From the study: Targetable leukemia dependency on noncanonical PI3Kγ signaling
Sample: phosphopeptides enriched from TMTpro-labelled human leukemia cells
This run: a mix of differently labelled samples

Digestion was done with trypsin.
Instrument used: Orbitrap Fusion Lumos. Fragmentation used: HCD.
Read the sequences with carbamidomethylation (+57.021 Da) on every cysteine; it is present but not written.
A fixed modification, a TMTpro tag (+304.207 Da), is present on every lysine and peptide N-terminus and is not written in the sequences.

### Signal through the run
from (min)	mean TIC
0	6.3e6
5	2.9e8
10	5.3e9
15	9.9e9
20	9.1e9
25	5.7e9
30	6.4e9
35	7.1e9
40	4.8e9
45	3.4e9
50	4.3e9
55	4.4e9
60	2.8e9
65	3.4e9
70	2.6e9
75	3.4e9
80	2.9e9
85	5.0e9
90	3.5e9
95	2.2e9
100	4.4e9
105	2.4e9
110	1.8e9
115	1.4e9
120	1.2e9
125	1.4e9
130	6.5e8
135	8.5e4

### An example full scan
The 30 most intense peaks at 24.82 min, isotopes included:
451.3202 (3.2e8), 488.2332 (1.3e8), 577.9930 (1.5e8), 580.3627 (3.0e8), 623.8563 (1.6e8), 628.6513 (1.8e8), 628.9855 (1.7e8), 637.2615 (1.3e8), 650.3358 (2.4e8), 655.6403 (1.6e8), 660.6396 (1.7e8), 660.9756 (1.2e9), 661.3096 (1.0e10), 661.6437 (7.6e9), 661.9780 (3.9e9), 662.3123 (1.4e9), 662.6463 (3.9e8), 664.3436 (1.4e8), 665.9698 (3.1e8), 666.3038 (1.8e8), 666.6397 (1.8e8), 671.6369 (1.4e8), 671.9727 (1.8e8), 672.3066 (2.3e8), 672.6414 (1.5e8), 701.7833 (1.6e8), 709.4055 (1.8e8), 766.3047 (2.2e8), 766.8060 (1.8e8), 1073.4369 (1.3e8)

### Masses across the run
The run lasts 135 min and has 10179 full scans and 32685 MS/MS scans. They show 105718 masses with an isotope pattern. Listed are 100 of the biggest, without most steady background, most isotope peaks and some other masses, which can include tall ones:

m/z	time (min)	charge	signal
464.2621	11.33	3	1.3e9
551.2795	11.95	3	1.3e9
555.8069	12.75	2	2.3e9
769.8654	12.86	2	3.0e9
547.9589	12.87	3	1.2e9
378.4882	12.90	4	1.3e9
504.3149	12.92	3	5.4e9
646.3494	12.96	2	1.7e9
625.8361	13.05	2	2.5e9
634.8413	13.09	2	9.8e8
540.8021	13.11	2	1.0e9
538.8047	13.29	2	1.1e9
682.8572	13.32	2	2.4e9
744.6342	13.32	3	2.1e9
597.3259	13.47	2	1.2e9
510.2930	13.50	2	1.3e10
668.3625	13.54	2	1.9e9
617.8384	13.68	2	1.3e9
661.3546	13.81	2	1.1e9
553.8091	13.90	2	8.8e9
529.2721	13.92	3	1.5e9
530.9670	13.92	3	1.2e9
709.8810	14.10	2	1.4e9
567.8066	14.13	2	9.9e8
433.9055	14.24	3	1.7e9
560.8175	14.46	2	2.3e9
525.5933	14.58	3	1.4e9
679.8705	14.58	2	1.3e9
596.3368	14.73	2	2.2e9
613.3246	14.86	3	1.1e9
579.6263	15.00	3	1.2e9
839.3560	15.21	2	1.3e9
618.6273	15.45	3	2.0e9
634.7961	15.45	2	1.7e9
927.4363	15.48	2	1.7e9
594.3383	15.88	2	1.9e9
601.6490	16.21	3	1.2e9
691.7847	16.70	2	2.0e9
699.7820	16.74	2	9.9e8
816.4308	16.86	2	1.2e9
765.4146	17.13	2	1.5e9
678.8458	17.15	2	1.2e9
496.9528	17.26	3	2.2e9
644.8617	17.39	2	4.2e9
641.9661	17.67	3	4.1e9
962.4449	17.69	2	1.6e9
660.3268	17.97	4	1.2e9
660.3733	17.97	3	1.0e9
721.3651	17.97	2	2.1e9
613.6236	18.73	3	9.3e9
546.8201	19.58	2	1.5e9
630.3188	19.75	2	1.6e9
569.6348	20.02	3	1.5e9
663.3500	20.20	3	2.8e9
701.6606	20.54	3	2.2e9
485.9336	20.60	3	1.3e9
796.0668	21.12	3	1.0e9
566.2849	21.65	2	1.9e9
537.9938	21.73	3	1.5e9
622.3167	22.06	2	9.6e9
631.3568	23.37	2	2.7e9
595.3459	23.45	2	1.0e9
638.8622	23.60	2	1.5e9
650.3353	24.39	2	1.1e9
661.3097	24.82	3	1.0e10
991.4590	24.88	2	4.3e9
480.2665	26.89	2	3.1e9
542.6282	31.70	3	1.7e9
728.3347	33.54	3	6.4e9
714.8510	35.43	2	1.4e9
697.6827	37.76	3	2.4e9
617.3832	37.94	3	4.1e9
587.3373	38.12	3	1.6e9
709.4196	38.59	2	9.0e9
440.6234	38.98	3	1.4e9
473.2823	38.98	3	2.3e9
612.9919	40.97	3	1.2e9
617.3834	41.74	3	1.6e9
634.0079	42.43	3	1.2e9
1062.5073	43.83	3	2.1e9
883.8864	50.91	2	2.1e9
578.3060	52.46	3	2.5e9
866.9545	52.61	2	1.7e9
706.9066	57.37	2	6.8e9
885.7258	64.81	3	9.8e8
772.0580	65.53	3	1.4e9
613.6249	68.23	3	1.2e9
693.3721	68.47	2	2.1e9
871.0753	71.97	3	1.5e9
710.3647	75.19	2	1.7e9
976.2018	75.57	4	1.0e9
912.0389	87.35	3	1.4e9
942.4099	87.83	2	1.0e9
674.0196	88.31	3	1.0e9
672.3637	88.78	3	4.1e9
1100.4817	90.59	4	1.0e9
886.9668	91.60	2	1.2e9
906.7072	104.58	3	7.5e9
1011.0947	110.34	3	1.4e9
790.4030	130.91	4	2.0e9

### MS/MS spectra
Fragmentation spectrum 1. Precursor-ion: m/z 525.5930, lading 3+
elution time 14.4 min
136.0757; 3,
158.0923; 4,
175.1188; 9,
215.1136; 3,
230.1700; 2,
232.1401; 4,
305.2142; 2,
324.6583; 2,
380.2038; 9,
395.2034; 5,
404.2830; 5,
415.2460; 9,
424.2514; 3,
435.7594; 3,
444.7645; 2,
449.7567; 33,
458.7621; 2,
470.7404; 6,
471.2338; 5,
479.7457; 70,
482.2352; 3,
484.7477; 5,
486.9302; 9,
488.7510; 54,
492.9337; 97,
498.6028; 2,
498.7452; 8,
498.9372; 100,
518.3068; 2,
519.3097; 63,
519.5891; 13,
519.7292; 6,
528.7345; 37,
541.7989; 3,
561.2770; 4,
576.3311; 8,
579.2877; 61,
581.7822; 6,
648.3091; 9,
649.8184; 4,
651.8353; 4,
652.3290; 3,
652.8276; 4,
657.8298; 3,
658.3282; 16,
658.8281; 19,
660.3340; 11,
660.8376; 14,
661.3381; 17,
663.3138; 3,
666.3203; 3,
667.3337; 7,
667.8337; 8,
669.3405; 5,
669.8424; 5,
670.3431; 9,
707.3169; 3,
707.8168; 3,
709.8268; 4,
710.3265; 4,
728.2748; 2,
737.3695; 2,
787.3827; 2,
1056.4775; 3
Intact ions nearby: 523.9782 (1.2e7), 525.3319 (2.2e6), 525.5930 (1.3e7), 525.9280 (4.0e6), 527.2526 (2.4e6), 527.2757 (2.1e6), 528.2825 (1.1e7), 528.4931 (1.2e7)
Fragment ions: 175.1188 [y1], 232.1401 [y2], 395.2034 [y3], 482.2352 [y4], 579.2877 [y5], 528.7345 [y9++], 404.2830 [b1], 519.3097 [b2], 576.3311 [b3], 415.2460 [b5++], 498.7452 [b6++], 158.0923 [y1-NH3], 215.1136 [y2-NH3], 561.2770 [y5-H2O], 648.3091 [y6-H3PO4], 728.2748 [y6-H2O], 324.6583 [y6-H3PO4++], 479.7457 [y9-H3PO4++], 519.7292 [y9-H2O++], 449.7567 [b6-H3PO4++], 541.7989 [b8-H3PO4++], 581.7822 [b8-H2O++], 663.3138 [b9-H2O++], 651.8353 [b10-H3PO4++], 492.9337 [prec-H3PO4+++], 519.5891 [prec-H2O+++], 136.0757 [immonium Y], 305.2142 [intact tag]
First choice: VDGPRS(+79.97)PSYGR, confident, 99%
Protein: Serine/arginine-rich splicing factor 1 (SRSF1, Q07955)

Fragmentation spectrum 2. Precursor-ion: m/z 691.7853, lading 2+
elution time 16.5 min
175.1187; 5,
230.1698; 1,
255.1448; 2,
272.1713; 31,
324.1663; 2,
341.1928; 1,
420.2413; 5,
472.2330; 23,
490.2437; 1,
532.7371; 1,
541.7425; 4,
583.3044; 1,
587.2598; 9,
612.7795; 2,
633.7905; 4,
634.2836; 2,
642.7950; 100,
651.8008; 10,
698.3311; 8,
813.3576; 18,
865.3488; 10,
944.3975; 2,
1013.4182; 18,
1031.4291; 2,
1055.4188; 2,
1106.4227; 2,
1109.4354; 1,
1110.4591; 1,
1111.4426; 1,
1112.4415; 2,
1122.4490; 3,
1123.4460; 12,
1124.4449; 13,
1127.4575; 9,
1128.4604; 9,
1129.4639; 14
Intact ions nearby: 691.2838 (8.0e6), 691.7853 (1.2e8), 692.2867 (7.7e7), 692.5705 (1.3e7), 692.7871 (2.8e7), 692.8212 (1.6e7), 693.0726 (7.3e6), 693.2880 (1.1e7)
Fragment ions: 175.1187 [y1], 272.1713 [y2], 420.2413 [b1], 583.3044 [b2], 698.3311 [b3], 813.3576 [b4], 944.3975 [b5], 255.1448 [y2-NH3], 341.1928 [y3-H3PO4], 472.2330 [y4-H3PO4], 587.2598 [y5-H3PO4], 865.3488 [y7-H3PO4], 1013.4182 [b6-H3PO4], 642.7950 [prec-H3PO4++]
First choice: DYDDMS(+79.97)PR, confident, 99%
Protein: Heterogeneous nuclear ribonucleoprotein K (HNRNPK, P61978)

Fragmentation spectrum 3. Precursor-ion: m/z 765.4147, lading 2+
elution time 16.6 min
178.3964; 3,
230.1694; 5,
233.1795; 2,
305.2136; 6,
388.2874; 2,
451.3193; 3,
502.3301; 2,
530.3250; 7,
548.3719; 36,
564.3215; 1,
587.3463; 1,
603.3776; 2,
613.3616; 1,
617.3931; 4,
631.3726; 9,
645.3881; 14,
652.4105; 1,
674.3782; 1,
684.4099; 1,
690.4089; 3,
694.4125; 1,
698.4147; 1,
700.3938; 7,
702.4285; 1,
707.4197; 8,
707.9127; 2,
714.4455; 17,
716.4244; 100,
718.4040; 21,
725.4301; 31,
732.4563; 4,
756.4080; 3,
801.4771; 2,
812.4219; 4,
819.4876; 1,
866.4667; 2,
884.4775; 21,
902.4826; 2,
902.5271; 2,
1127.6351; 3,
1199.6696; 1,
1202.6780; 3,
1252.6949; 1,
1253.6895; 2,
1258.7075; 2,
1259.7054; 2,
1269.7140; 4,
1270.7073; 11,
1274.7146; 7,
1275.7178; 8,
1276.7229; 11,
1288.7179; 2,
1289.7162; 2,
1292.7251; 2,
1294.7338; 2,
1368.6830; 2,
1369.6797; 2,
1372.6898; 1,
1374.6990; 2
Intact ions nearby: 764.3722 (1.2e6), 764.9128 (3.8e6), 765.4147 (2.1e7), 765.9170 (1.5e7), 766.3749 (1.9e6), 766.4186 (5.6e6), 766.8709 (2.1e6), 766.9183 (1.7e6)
Fragment ions: 451.3193 [y1], 548.3719 [y2], 812.4219 [y4], 530.3250 [b2], 631.3726 [b3], 718.4040 [b4], 617.3931 [y3-H3PO4], 714.4455 [y4-H3PO4], 801.4771 [y5-H3PO4], 902.5271 [y6-H3PO4], 613.3616 [b3-H2O], 700.3938 [b4-H2O], 884.4775 [b6-H3PO4], 502.3301 [a2], 603.3776 [a3], 690.4089 [a4], 716.4244 [prec-H3PO4++], 756.4080 [prec-H2O++], 305.2136 [intact tag]
First choice: PQTSPS(+79.97)PK, confident, 99%
Protein: Adenylyl cyclase-associated protein 1 (CAP1, Q01518)

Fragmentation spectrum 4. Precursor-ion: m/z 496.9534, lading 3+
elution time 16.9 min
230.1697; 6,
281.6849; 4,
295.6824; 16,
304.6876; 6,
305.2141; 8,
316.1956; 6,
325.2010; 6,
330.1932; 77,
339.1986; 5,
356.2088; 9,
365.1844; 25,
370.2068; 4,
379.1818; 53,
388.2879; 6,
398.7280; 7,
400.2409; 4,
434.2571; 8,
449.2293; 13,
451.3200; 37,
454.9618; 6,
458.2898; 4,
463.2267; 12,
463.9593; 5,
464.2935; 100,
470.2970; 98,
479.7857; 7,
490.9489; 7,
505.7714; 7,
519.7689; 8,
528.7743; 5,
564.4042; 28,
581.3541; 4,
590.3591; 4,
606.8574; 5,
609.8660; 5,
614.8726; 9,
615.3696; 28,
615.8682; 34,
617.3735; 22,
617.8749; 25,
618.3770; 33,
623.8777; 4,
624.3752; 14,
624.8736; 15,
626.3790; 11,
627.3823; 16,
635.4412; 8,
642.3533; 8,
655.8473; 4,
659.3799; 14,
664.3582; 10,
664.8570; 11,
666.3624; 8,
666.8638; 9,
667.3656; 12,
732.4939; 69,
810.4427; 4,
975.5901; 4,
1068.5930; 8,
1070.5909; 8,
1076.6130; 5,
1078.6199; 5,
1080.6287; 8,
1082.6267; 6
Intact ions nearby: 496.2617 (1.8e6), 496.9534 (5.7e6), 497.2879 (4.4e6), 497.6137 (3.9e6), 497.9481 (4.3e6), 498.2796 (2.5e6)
Fragment ions: 451.3200 [y1], 564.4042 [y2], 635.4412 [y3], 732.4939 [y4], 434.2571 [b1], 590.3591 [b2], 295.6824 [b2++], 379.1818 [b3++], 463.2267 [b5++], 519.7689 [b6++], 659.3799 [b3-H3PO4], 330.1932 [b3-H3PO4++], 464.2935 [prec-H3PO4+++], 490.9489 [prec-H2O+++], 305.2141 [intact tag]
First choice: ERS(+79.97)PALK, confident, 99%
Protein: Thyroid hormone receptor-associated protein 3 (THRAP3, Q9Y2W1)

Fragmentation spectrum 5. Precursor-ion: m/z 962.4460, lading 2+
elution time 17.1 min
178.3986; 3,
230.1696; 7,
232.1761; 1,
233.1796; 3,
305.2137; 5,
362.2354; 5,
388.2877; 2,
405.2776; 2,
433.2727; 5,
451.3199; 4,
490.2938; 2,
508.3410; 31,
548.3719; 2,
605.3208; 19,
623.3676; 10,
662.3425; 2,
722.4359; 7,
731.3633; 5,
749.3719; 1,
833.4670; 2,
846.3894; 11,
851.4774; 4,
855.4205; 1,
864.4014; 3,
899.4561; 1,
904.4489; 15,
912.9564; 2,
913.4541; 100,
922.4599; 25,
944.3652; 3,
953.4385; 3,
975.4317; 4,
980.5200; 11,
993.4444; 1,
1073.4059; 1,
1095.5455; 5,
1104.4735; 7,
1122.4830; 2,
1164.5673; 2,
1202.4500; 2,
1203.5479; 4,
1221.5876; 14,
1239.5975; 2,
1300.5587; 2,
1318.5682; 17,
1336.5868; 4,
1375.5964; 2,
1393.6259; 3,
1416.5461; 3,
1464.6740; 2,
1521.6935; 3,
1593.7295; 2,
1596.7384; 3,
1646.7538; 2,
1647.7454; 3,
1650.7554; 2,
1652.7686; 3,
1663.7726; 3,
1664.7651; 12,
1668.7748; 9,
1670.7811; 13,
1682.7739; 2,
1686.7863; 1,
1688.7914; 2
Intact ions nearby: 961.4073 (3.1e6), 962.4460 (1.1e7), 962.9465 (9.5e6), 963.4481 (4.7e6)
Fragment ions: 451.3199 [y1], 508.3410 [y2], 623.3676 [y3], 722.4359 [y4], 851.4774 [y5], 980.5200 [y6], 1095.5455 [y7], 362.2354 [b1], 433.2727 [b2], 490.2938 [b3], 605.3208 [b4], 662.3425 [b5], 944.3652 [b7], 1073.4059 [b8], 1202.4500 [b9], 1416.5461 [b11], 833.4670 [y5-H2O], 1164.5673 [y8-H3PO4], 1221.5876 [y9-H3PO4], 1393.6259 [y11-H3PO4], 1464.6740 [y12-H3PO4], 731.3633 [b6-H3PO4], 846.3894 [b7-H3PO4], 975.4317 [b8-H3PO4], 1104.4735 [b9-H3PO4], 1203.5479 [b10-H3PO4], 1318.5682 [b11-H3PO4], 1375.5964 [b12-H3PO4], 405.2776 [a2], 913.4541 [prec-H3PO4++], 953.4385 [prec-H2O++], 305.2137 [intact tag]
First choice: GAGDGS(+79.97)DEEVDGK, confident, 99%
Protein: Myosin-9 (MYH9, P35579)

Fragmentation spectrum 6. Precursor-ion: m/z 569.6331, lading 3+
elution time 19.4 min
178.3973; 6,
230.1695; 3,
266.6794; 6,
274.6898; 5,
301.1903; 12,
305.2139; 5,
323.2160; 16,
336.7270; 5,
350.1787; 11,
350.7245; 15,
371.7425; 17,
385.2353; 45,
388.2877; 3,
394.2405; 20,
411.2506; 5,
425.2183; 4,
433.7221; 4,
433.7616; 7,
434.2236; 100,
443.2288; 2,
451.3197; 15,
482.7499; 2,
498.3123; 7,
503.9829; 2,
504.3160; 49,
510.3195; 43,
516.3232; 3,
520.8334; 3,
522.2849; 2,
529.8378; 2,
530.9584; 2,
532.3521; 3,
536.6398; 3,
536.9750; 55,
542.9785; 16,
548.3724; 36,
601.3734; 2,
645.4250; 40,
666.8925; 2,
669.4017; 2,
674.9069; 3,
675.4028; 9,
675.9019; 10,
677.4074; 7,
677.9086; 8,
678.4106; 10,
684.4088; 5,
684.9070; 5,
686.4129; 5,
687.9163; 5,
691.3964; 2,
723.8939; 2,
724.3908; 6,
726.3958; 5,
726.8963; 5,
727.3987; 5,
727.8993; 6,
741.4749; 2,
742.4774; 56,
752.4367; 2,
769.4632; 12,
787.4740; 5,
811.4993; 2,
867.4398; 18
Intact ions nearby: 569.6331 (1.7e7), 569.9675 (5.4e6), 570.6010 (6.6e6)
Fragment ions: 451.3197 [y1], 548.3724 [y2], 274.6898 [y2++], 645.4250 [y3], 323.2160 [y3++], 742.4774 [y4], 371.7425 [y4++], 532.3521 [b2], 266.6794 [b2++], 350.1787 [b3++], 811.4993 [y5-H3PO4], 601.3734 [b3-H3PO4], 301.1903 [b3-H3PO4++], 350.7245 [b4-H3PO4++], 867.4398 [b5-H3PO4], 434.2236 [b5-H3PO4++], 482.7499 [b6-H3PO4++], 536.9750 [prec-H3PO4+++], 305.2139 [intact tag]
First choice: ARS(+79.97)VS(+79.97)PPPK, confident, 99%
Protein: Serine/arginine-rich splicing factor 6 (SRSF6, Q13247)

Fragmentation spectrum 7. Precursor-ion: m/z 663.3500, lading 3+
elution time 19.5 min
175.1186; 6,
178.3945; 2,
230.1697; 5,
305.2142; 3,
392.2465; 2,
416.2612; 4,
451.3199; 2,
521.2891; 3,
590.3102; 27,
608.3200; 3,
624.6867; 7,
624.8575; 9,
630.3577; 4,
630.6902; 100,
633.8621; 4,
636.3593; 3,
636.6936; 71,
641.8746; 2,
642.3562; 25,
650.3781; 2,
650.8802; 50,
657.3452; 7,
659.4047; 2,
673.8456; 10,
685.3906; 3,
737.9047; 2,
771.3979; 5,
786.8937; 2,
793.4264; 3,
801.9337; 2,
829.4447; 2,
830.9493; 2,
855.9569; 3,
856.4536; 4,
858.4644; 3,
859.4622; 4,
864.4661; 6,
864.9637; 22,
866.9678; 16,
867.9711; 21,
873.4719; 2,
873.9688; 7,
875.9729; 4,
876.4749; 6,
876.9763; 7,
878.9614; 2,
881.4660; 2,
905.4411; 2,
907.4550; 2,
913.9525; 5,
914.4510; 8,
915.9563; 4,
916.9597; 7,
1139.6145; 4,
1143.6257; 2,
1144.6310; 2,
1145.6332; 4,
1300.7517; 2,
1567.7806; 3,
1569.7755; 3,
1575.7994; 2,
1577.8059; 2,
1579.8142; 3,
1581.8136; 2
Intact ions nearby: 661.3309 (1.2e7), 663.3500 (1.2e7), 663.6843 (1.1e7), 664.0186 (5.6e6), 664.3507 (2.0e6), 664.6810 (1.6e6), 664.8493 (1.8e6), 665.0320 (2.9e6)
Fragment ions: 175.1186 [y1], 416.2612 [y3], 642.3562 [y5], 771.3979 [y6], 1300.7517 [y8], 650.8802 [y8++], 392.2465 [b1], 521.2891 [b2], 673.8456 [b6++], 786.8937 [b8++], 641.8746 [y8-H2O++], 685.3906 [y9-H3PO4++], 590.3102 [b3-H3PO4], 624.8575 [b6-H3PO4++], 737.9047 [b8-H3PO4++], 801.9337 [b9-H3PO4++], 630.6902 [prec-H3PO4+++], 657.3452 [prec-H2O+++], 659.4047 [int(PKE)], 305.2142 [intact tag]
First choice: SES(+79.97)PKEPEQLR, confident, 99%
Protein: Heterogeneous nuclear ribonucleoprotein A1 (HNRNPA1, P09651) (or a close relative)

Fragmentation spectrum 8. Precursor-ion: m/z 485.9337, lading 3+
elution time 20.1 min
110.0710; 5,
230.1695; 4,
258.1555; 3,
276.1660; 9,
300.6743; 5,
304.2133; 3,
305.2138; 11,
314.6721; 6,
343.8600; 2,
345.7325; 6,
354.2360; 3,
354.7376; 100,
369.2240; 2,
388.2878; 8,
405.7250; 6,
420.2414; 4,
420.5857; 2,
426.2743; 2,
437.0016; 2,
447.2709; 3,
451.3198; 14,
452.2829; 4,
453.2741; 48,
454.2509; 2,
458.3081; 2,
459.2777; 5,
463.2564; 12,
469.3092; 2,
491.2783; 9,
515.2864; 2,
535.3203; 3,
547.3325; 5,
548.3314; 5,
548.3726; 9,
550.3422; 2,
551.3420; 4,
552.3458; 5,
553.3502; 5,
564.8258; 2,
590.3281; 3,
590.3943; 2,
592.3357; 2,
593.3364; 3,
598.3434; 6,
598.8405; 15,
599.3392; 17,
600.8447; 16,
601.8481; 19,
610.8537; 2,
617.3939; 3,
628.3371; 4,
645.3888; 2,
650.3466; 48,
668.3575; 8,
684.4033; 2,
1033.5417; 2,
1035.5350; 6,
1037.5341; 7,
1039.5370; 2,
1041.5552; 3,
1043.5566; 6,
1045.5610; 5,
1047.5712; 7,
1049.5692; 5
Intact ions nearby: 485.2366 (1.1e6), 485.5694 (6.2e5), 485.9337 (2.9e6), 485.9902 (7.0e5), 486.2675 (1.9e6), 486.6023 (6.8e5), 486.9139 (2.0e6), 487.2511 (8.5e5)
Fragment ions: 451.3198 [y1], 548.3726 [y2], 420.2414 [b1], 491.2783 [b2], 628.3371 [b3], 314.6721 [b3++], 617.3939 [y3-H3PO4], 405.7250 [b5-H3PO4++], 454.2509 [b6-H3PO4++], 453.2741 [prec-H3PO4+++], 110.0710 [immonium H], 305.2138 [intact tag]
First choice: DAHLS(+79.97)PK, confident, 99%
Protein: Adenylate cyclase type 9 (ADCY9, O60503)

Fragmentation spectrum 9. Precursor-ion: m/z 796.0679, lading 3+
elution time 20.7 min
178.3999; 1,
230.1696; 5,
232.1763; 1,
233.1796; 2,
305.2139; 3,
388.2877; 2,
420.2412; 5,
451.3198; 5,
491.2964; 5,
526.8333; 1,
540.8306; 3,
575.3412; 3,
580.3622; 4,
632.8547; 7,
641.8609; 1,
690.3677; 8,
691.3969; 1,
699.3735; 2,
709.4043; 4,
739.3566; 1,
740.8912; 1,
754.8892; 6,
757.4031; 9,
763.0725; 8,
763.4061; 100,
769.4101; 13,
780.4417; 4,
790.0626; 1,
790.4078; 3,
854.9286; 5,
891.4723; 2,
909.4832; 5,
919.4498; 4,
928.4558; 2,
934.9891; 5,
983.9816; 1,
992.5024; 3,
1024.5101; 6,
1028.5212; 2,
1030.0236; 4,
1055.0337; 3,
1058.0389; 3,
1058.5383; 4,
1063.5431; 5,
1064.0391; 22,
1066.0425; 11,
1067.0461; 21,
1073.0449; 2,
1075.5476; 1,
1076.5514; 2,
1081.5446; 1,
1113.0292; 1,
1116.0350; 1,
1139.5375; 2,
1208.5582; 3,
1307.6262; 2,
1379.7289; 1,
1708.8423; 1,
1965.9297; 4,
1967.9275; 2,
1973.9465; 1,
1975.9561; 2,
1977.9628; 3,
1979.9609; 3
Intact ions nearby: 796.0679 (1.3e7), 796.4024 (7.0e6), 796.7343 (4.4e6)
Fragment ions: 451.3198 [y1], 580.3622 [y2], 709.4043 [y3], 780.4417 [y4], 909.4832 [y5], 1024.5101 [y6], 1139.5375 [y7], 983.9816 [y11++], 420.2412 [b1], 491.2964 [b3++], 540.8306 [b4++], 739.3566 [b7++], 691.3969 [y3-H2O], 891.4723 [y5-H2O], 1208.5582 [y8-H3PO4], 1307.6262 [y9-H3PO4], 934.9891 [y11-H3PO4++], 575.3412 [b5-H3PO4++], 632.8547 [b6-H3PO4++], 1379.7289 [b7-H3PO4], 690.3677 [b7-H3PO4++], 754.8892 [b8-H3PO4++], 790.4078 [b9-H3PO4++], 1708.8423 [b10-H3PO4], 854.9286 [b10-H3PO4++], 919.4498 [b11-H3PO4++], 763.4061 [prec-H3PO4+++], 790.0626 [prec-H2O+++], 305.2139 [intact tag]
First choice: DKEVS(+79.97)DDEAEEK, confident, 99%
Protein: Heat shock protein HSP 90-alpha (HSP90AA1, P07900)

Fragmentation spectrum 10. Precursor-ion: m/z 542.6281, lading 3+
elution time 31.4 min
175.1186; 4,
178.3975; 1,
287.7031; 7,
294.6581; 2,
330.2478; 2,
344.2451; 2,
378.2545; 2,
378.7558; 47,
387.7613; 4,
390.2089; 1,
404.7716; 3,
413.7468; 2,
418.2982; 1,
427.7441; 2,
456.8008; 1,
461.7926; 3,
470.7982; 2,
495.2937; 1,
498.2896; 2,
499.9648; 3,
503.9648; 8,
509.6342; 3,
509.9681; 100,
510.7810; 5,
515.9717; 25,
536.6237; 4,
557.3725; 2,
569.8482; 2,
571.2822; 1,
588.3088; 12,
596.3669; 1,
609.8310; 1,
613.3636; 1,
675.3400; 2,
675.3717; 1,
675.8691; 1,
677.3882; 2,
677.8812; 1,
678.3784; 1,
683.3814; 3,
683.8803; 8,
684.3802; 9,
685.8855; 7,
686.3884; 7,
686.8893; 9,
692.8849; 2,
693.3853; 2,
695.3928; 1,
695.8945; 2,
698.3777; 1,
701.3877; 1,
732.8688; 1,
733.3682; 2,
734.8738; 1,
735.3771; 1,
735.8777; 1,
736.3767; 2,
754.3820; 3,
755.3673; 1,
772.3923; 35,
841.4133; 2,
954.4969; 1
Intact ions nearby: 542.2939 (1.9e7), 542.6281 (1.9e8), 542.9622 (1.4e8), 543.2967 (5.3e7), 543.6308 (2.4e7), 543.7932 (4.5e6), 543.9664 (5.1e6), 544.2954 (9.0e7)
Fragment ions: 175.1186 [y1], 390.2089 [y3], 588.3088 [y5], 294.6581 [y5++], 675.3400 [y6], 772.3923 [y7], 418.2982 [b1], 287.7031 [b2++], 344.2451 [b3++], 427.7441 [b4++], 571.2822 [y5-NH3], 754.3820 [y7-H2O], 755.3673 [y7-NH3], 841.4133 [y8-H3PO4], 954.4969 [y9-H3PO4], 557.3725 [b2-NH3], 378.7558 [b4-H3PO4++], 470.7982 [b6-H3PO4++], 510.7810 [b6-H2O++], 569.8482 [b8-H3PO4++], 609.8310 [b8-H2O++], 613.3636 [b9-H3PO4++], 677.3882 [b10-H3PO4++], 509.9681 [prec-H3PO4+++], 536.6237 [prec-H2O+++]
First choice: LRLS(+79.97)PSPTSQR, confident, 99%
Protein: Prelamin-A/C (LMNA, P02545)

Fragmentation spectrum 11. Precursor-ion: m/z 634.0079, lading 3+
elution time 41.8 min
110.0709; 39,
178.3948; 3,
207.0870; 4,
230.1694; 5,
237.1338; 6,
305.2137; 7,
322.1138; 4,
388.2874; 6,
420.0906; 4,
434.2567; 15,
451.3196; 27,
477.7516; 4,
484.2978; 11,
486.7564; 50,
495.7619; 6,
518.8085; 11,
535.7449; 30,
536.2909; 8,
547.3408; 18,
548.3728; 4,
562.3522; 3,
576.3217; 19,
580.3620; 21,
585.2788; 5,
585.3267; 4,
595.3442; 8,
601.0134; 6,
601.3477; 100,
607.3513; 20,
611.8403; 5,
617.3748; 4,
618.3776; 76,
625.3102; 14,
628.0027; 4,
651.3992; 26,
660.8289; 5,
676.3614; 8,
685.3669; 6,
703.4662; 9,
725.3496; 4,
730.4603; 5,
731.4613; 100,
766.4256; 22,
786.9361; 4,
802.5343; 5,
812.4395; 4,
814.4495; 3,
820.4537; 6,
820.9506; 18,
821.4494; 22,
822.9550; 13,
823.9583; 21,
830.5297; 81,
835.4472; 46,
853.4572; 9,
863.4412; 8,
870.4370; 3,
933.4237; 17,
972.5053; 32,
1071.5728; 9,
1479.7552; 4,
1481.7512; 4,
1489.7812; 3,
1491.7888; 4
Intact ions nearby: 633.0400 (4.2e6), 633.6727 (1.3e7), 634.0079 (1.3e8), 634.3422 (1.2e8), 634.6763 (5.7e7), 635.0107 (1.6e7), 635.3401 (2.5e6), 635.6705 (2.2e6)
Fragment ions: 451.3196 [y1], 580.3620 [y2], 651.3992 [y3], 766.4256 [y4], 933.4237 [y5], 535.7449 [y6++], 585.2788 [y7++], 434.2567 [b1], 547.3408 [b2], 618.3776 [b3], 731.4613 [b4], 830.5297 [b5], 484.2978 [b6++], 625.3102 [b8++], 660.8289 [b9++], 725.3496 [b10++], 562.3522 [y2-H2O], 835.4472 [y5-H3PO4], 972.5053 [y6-H3PO4], 486.7564 [y6-H3PO4++], 1071.5728 [y7-H3PO4], 536.2909 [y7-H3PO4++], 518.8085 [b7-H3PO4++], 576.3217 [b8-H3PO4++], 611.8403 [b9-H3PO4++], 676.3614 [b10-H3PO4++], 703.4662 [a4], 802.5343 [a5], 601.3477 [prec-H3PO4+++], 628.0027 [prec-H2O+++], 237.1338 [int(VH)], 420.0906 [int(HS(+79.97)D)], 110.0709 [immonium H], 305.2137 [intact tag]
First choice: EIAIVHS(+79.97)DAEK, confident, 99%
Protein: Pinin (PNN, Q9H307)

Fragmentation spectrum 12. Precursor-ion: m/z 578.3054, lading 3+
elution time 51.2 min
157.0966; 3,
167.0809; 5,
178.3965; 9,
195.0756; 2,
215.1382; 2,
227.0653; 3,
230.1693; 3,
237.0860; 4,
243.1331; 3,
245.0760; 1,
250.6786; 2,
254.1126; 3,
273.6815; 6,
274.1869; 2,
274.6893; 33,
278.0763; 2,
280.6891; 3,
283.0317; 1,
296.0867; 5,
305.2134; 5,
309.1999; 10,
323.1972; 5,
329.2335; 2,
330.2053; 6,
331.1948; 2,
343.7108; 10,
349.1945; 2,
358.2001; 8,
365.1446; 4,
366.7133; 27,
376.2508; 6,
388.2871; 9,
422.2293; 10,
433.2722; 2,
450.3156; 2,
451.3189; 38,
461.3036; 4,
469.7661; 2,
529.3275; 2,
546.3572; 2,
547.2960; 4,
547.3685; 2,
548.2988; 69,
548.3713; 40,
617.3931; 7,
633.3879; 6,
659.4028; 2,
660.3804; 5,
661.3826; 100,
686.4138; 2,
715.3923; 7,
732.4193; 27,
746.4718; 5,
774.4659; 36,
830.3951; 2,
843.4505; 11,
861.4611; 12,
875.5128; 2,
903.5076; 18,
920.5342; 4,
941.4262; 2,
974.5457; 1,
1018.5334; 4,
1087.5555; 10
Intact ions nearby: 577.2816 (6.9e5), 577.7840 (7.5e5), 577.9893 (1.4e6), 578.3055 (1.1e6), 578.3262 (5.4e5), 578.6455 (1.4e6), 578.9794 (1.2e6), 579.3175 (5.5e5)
Fragment ions: 451.3189 [y1], 548.3713 [y2], 274.6893 [y2++], 830.3951 [y4], 376.2508 [b1], 433.2722 [b2], 548.2988 [b3], 661.3826 [b4], 774.4659 [b5], 903.5076 [b6], 1018.5334 [b7], 617.3931 [y3-H3PO4], 309.1999 [y3-H3PO4++], 732.4193 [y4-H3PO4], 366.7133 [y4-H3PO4++], 861.4611 [y5-H3PO4], 941.4262 [y5-H2O], 974.5457 [y6-H3PO4], 1087.5555 [b8-H3PO4], 633.3879 [a4], 746.4718 [a5], 875.5128 [a6], 215.1382 [int(LE-CO)], 227.0653 [int(ED-H2O)], 243.1331 [int(LE)], 245.0760 [int(ED)], 283.0317 [int(DS(+79.97))], 305.2134 [intact tag]
First choice: AGDLLEDS(+79.97)PK, confident, 99%
Protein: Hepatoma-derived growth factor (HDGF, P51858)

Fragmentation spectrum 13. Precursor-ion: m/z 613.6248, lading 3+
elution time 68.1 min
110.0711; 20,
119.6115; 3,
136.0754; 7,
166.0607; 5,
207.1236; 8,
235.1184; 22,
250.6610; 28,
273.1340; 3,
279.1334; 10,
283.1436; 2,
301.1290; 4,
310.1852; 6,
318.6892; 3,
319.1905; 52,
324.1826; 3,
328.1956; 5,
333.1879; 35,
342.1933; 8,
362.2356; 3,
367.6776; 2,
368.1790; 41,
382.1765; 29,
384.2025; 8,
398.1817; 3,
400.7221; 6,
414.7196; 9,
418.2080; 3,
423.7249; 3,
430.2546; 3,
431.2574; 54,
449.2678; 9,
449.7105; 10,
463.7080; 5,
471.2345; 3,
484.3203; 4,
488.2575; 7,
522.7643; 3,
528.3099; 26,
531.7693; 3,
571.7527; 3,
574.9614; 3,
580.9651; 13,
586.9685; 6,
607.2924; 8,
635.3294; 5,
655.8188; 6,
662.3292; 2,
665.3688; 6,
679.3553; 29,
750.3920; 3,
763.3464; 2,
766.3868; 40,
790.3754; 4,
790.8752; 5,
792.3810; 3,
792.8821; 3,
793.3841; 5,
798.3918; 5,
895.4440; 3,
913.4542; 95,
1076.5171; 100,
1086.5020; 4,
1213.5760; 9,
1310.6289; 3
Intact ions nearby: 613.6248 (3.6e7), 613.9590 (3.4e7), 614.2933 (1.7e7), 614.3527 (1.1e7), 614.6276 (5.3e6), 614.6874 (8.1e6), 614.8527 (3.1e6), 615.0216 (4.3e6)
Fragment ions: 279.1334 [y2], 679.3553 [y5], 766.3868 [y6], 913.4542 [y7], 1076.5171 [y8], 1213.5760 [y9], 607.2924 [y9++], 1310.6289 [y10], 655.8188 [y10++], 362.2356 [b1], 763.3464 [b4], 382.1765 [b4++], 463.7080 [b5++], 418.2080 [y3-NH3], 283.1436 [y4-NH3++], 662.3292 [y5-NH3], 895.4440 [y7-H2O], 431.2574 [b2-H3PO4], 528.3099 [b3-H3PO4], 665.3688 [b4-H3PO4], 333.1879 [b4-H3PO4++], 414.7196 [b5-H3PO4++], 488.2575 [b6-H3PO4++], 531.7693 [b7-H3PO4++], 571.7527 [b7-H2O++], 580.9651 [prec-H3PO4+++], 207.1236 [int(PH-CO)], 235.1184 [int(PH)], 273.1340 [int(HY-CO)], 301.1290 [int(HY)], 398.1817 [int(PHY)], 110.0711 [immonium H], 136.0754 [immonium Y]
First choice: GS(+79.97)PHYFSPFRPY, confident, 99%
Protein: Serine/arginine-rich splicing factor 9 (SRSF9, Q13242)

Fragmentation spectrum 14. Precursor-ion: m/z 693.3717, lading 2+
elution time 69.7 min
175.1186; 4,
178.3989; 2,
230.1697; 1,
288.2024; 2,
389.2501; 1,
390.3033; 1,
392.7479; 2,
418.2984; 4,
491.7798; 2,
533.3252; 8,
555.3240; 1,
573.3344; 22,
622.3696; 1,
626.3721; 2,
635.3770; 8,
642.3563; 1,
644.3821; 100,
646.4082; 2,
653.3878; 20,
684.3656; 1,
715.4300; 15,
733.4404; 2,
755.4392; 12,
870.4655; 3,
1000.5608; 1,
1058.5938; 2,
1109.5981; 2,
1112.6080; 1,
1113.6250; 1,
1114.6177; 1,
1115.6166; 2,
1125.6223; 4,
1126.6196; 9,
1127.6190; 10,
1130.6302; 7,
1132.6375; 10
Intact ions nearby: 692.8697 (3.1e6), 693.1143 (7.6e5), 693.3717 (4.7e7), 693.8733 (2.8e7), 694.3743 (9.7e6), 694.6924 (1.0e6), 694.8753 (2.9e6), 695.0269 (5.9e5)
Fragment ions: 175.1186 [y1], 288.2024 [y2], 389.2501 [y3], 573.3344 [y5], 418.2984 [b1], 533.3252 [b2], 646.4082 [b3], 555.3240 [y5-H2O], 642.3563 [y6-H3PO4], 755.4392 [y7-H3PO4], 870.4655 [y8-H3PO4], 715.4300 [b4-H3PO4], 1000.5608 [b7-H3PO4], 390.3033 [a1], 644.3821 [prec-H3PO4++], 684.3656 [prec-H2O++]
First choice: IDIS(+79.97)PSTLR, probable, 95%
Protein: Bcl-2-associated transcription factor 1 (BCLAF1, Q9NYF8)

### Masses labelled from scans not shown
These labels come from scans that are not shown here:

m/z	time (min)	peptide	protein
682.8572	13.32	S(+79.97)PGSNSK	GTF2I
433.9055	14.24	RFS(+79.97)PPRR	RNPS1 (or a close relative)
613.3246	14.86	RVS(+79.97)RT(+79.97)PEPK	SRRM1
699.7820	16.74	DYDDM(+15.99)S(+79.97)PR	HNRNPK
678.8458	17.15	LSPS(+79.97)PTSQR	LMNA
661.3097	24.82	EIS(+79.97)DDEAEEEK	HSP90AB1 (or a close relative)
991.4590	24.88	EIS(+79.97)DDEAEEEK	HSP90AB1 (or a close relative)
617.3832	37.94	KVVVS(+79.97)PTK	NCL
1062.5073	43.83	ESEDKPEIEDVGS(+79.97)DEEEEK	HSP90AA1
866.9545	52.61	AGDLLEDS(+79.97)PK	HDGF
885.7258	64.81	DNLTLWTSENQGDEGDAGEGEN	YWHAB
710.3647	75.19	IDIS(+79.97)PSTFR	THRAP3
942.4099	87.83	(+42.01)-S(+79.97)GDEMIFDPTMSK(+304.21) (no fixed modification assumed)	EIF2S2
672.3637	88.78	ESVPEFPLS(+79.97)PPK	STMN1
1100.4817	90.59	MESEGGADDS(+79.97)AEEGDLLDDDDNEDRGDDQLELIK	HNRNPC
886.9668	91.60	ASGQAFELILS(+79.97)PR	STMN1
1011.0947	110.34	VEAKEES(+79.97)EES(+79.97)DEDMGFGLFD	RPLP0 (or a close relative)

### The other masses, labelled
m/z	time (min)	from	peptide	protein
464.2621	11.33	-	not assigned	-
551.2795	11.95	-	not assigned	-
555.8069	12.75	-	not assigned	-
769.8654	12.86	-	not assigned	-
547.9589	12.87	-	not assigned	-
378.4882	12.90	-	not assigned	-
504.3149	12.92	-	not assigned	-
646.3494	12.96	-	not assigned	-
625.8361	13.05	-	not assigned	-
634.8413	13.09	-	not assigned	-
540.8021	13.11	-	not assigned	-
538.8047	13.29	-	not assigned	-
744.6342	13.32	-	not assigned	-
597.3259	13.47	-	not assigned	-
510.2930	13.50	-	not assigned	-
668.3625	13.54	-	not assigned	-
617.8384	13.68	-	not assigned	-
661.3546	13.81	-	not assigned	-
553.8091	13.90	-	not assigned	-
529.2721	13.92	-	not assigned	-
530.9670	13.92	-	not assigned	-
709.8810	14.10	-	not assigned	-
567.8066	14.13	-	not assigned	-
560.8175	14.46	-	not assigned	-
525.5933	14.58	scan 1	VDGPRS(+79.97)PSYGR	SRSF1
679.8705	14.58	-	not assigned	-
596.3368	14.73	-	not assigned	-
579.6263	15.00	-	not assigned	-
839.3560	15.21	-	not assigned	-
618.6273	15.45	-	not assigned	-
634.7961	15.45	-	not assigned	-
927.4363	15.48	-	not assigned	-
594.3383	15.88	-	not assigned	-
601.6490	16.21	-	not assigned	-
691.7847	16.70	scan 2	DYDDMS(+79.97)PR	HNRNPK
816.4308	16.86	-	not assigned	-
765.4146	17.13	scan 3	PQTSPS(+79.97)PK	CAP1
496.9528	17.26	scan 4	ERS(+79.97)PALK	THRAP3
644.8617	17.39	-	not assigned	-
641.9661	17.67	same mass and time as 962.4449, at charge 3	GAGDGS(+79.97)DEEVDGK	MYH9
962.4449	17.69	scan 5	GAGDGS(+79.97)DEEVDGK	MYH9
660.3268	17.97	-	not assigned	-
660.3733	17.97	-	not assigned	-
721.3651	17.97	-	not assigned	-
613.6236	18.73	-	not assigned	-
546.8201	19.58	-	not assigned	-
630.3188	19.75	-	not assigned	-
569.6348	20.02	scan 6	ARS(+79.97)VS(+79.97)PPPK	SRSF6
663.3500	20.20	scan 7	SES(+79.97)PKEPEQLR	HNRNPA1 (or a close relative)
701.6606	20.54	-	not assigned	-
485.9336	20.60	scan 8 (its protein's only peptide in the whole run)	DAHLS(+79.97)PK	ADCY9 (rests on one peptide)
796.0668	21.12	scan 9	DKEVS(+79.97)DDEAEEK	HSP90AA1
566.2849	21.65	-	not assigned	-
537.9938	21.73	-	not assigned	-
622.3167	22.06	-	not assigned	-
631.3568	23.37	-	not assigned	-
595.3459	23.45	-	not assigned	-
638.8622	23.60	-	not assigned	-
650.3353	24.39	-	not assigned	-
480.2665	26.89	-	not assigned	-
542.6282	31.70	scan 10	LRLS(+79.97)PSPTSQR	LMNA
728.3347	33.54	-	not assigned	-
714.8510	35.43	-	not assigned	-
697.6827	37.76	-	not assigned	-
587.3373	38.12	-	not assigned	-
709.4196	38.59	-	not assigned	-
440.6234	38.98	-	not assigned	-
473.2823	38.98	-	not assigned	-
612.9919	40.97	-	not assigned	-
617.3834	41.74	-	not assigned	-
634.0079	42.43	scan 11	EIAIVHS(+79.97)DAEK	PNN
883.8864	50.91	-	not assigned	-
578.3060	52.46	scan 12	AGDLLEDS(+79.97)PK	HDGF
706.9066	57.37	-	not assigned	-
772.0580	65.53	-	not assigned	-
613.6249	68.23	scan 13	GS(+79.97)PHYFSPFRPY	SRSF9
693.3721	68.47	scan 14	IDIS(+79.97)PSTLR	BCLAF1
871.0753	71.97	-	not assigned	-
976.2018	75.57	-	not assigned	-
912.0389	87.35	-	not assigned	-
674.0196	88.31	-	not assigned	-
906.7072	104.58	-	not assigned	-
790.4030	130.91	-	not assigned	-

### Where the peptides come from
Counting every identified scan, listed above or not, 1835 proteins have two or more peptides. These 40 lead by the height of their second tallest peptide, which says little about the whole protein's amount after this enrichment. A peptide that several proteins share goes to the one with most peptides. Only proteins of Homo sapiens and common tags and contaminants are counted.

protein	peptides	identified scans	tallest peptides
Heat shock protein HSP 90-alpha (HSP90AA1, P07900)	15	27	7.0e9 2.1e9 1.0e9
Thyroid hormone receptor-associated protein 3 (THRAP3, Q9Y2W1)	21	34	2.2e9 1.7e9 9.7e8
Stathmin (STMN1, P16949)	10	26	4.1e9 1.2e9 2.4e8
Prelamin-A/C (LMNA, P02545)	15	24	1.7e9 1.2e9 4.0e7
Calnexin (CANX, P27824)	11	21	4.5e9 1.0e9 2.8e8
Heat shock protein HSP 90-beta (HSP90AB1, P08238)	26	67	1.0e10 8.4e8 6.6e8
Hepatoma-derived growth factor (HDGF, P51858)	9	33	2.5e9 8.4e8 3.1e7
Serine/arginine repetitive matrix protein 1 (SRRM1, Q8IYB3)	44	63	1.1e9 8.3e8 6.3e8
Nuclear ubiquitous casein and cyclin-dependent kinase substrate 1 (NUCKS1, Q9H1E3)	21	41	1.6e9 7.9e8 7.4e8
Bcl-2-associated transcription factor 1 (BCLAF1, Q9NYF8)	22	33	2.1e9 5.9e8 3.6e8
Apoptotic chromatin condensation inducer in the nucleus (ACIN1, Q9UKV3)	21	31	8.4e8 5.1e8 2.1e8
DNA topoisomerase 2-alpha (TOP2A, P11388)	11	16	9.6e8 5.1e8 1.4e8
Serine/arginine repetitive matrix protein 2 (SRRM2, Q9UQ35)	116	202	7.4e8 5.0e8 4.6e8
Nucleolin (NCL, P19338)	24	36	4.1e9 4.4e8 3.3e8
Pinin (PNN, Q9H307)	10	11	1.2e9 3.9e8 1.5e8
Serine/threonine-protein kinase PRP4 homolog (PRP4K, Q13523)	18	26	5.3e8 3.8e8 1.4e8
Nucleophosmin (NPM1, P06748)	19	50	5.0e8 3.6e8 2.2e8
Neuroblast differentiation-associated protein AHNAK (AHNAK, Q09666)	52	73	3.4e8 3.2e8 2.1e8
Protein LYRIC (MTDH, Q86UE4)	9	12	4.8e8 3.1e8 7.2e7
Programmed cell death protein 4 (PDCD4, Q53EL6)	4	5	4.1e8 3.0e8 0
Retinoblastoma-associated protein (RB1, P06400)	18	26	3.3e8 2.9e8 1.2e8
RNA-binding protein 14 (RBM14, Q96PK6)	10	14	9.0e8 2.8e8 6.7e7
Microtubule-associated protein 1A (MAP1A, P78559)	43	69	4.4e8 2.7e8 2.6e8
CapZ-interacting protein (RCSD1, Q6JBY9)	11	12	5.4e8 2.6e8 3.9e7
Transformer-2 protein homolog alpha (TRA2A, Q13595)	7	8	5.0e8 2.6e8 3.7e7
Serine/arginine-rich splicing factor 9 (SRSF9, Q13242)	4	7	1.2e9 2.5e8 2.8e7
RNA polymerase-associated protein LEO1 (LEO1, Q8WVC0)	18	21	2.8e8 2.4e8 2.2e8
Heterogeneous nuclear ribonucleoprotein U (HNRNPU, Q00839)	11	61	2.8e8 2.3e8 9.5e7
DNA replication licensing factor MCM2 (MCM2, P49736)	10	17	4.7e8 2.2e8 4.1e7
Eukaryotic translation initiation factor 5B (EIF5B, O60841)	10	12	2.8e8 2.1e8 1.7e8
Serine/arginine-rich splicing factor 6 (SRSF6, Q13247)	8	10	1.5e9 2.1e8 1.7e8
Serine/arginine-rich splicing factor 10 (SRSF10, O75494)	4	4	5.1e8 2.1e8 7.7e6
Heterogeneous nuclear ribonucleoprotein K (HNRNPK, P61978)	7	14	2.0e9 2.0e8 2.0e8
Serine/arginine-rich splicing factor 11 (SRSF11, Q05519)	6	8	3.3e8 2.0e8 1.1e8
Apoptosis inhibitor 5 (API5, Q9BZZ5)	5	6	3.4e8 2.0e8 1.2e7
Microtubule-associated protein 1B (MAP1B, P46821)	43	72	1.9e8 1.9e8 1.3e8
Prostaglandin E synthase 3 (PTGES3, Q15185)	9	30	8.6e8 1.9e8 8.6e6
RNA-binding protein 15 (RBM15, Q96T37)	13	16	1.9e8 1.8e8 8.4e7
Zinc finger CCCH domain-containing protein 18 (ZC3H18, Q86VM9)	13	15	7.6e8 1.8e8 1.1e8
Chromosome alignment-maintaining phosphoprotein 1 (CHAMP1, Q96JM3)	31	37	1.9e8 1.7e8 1.5e8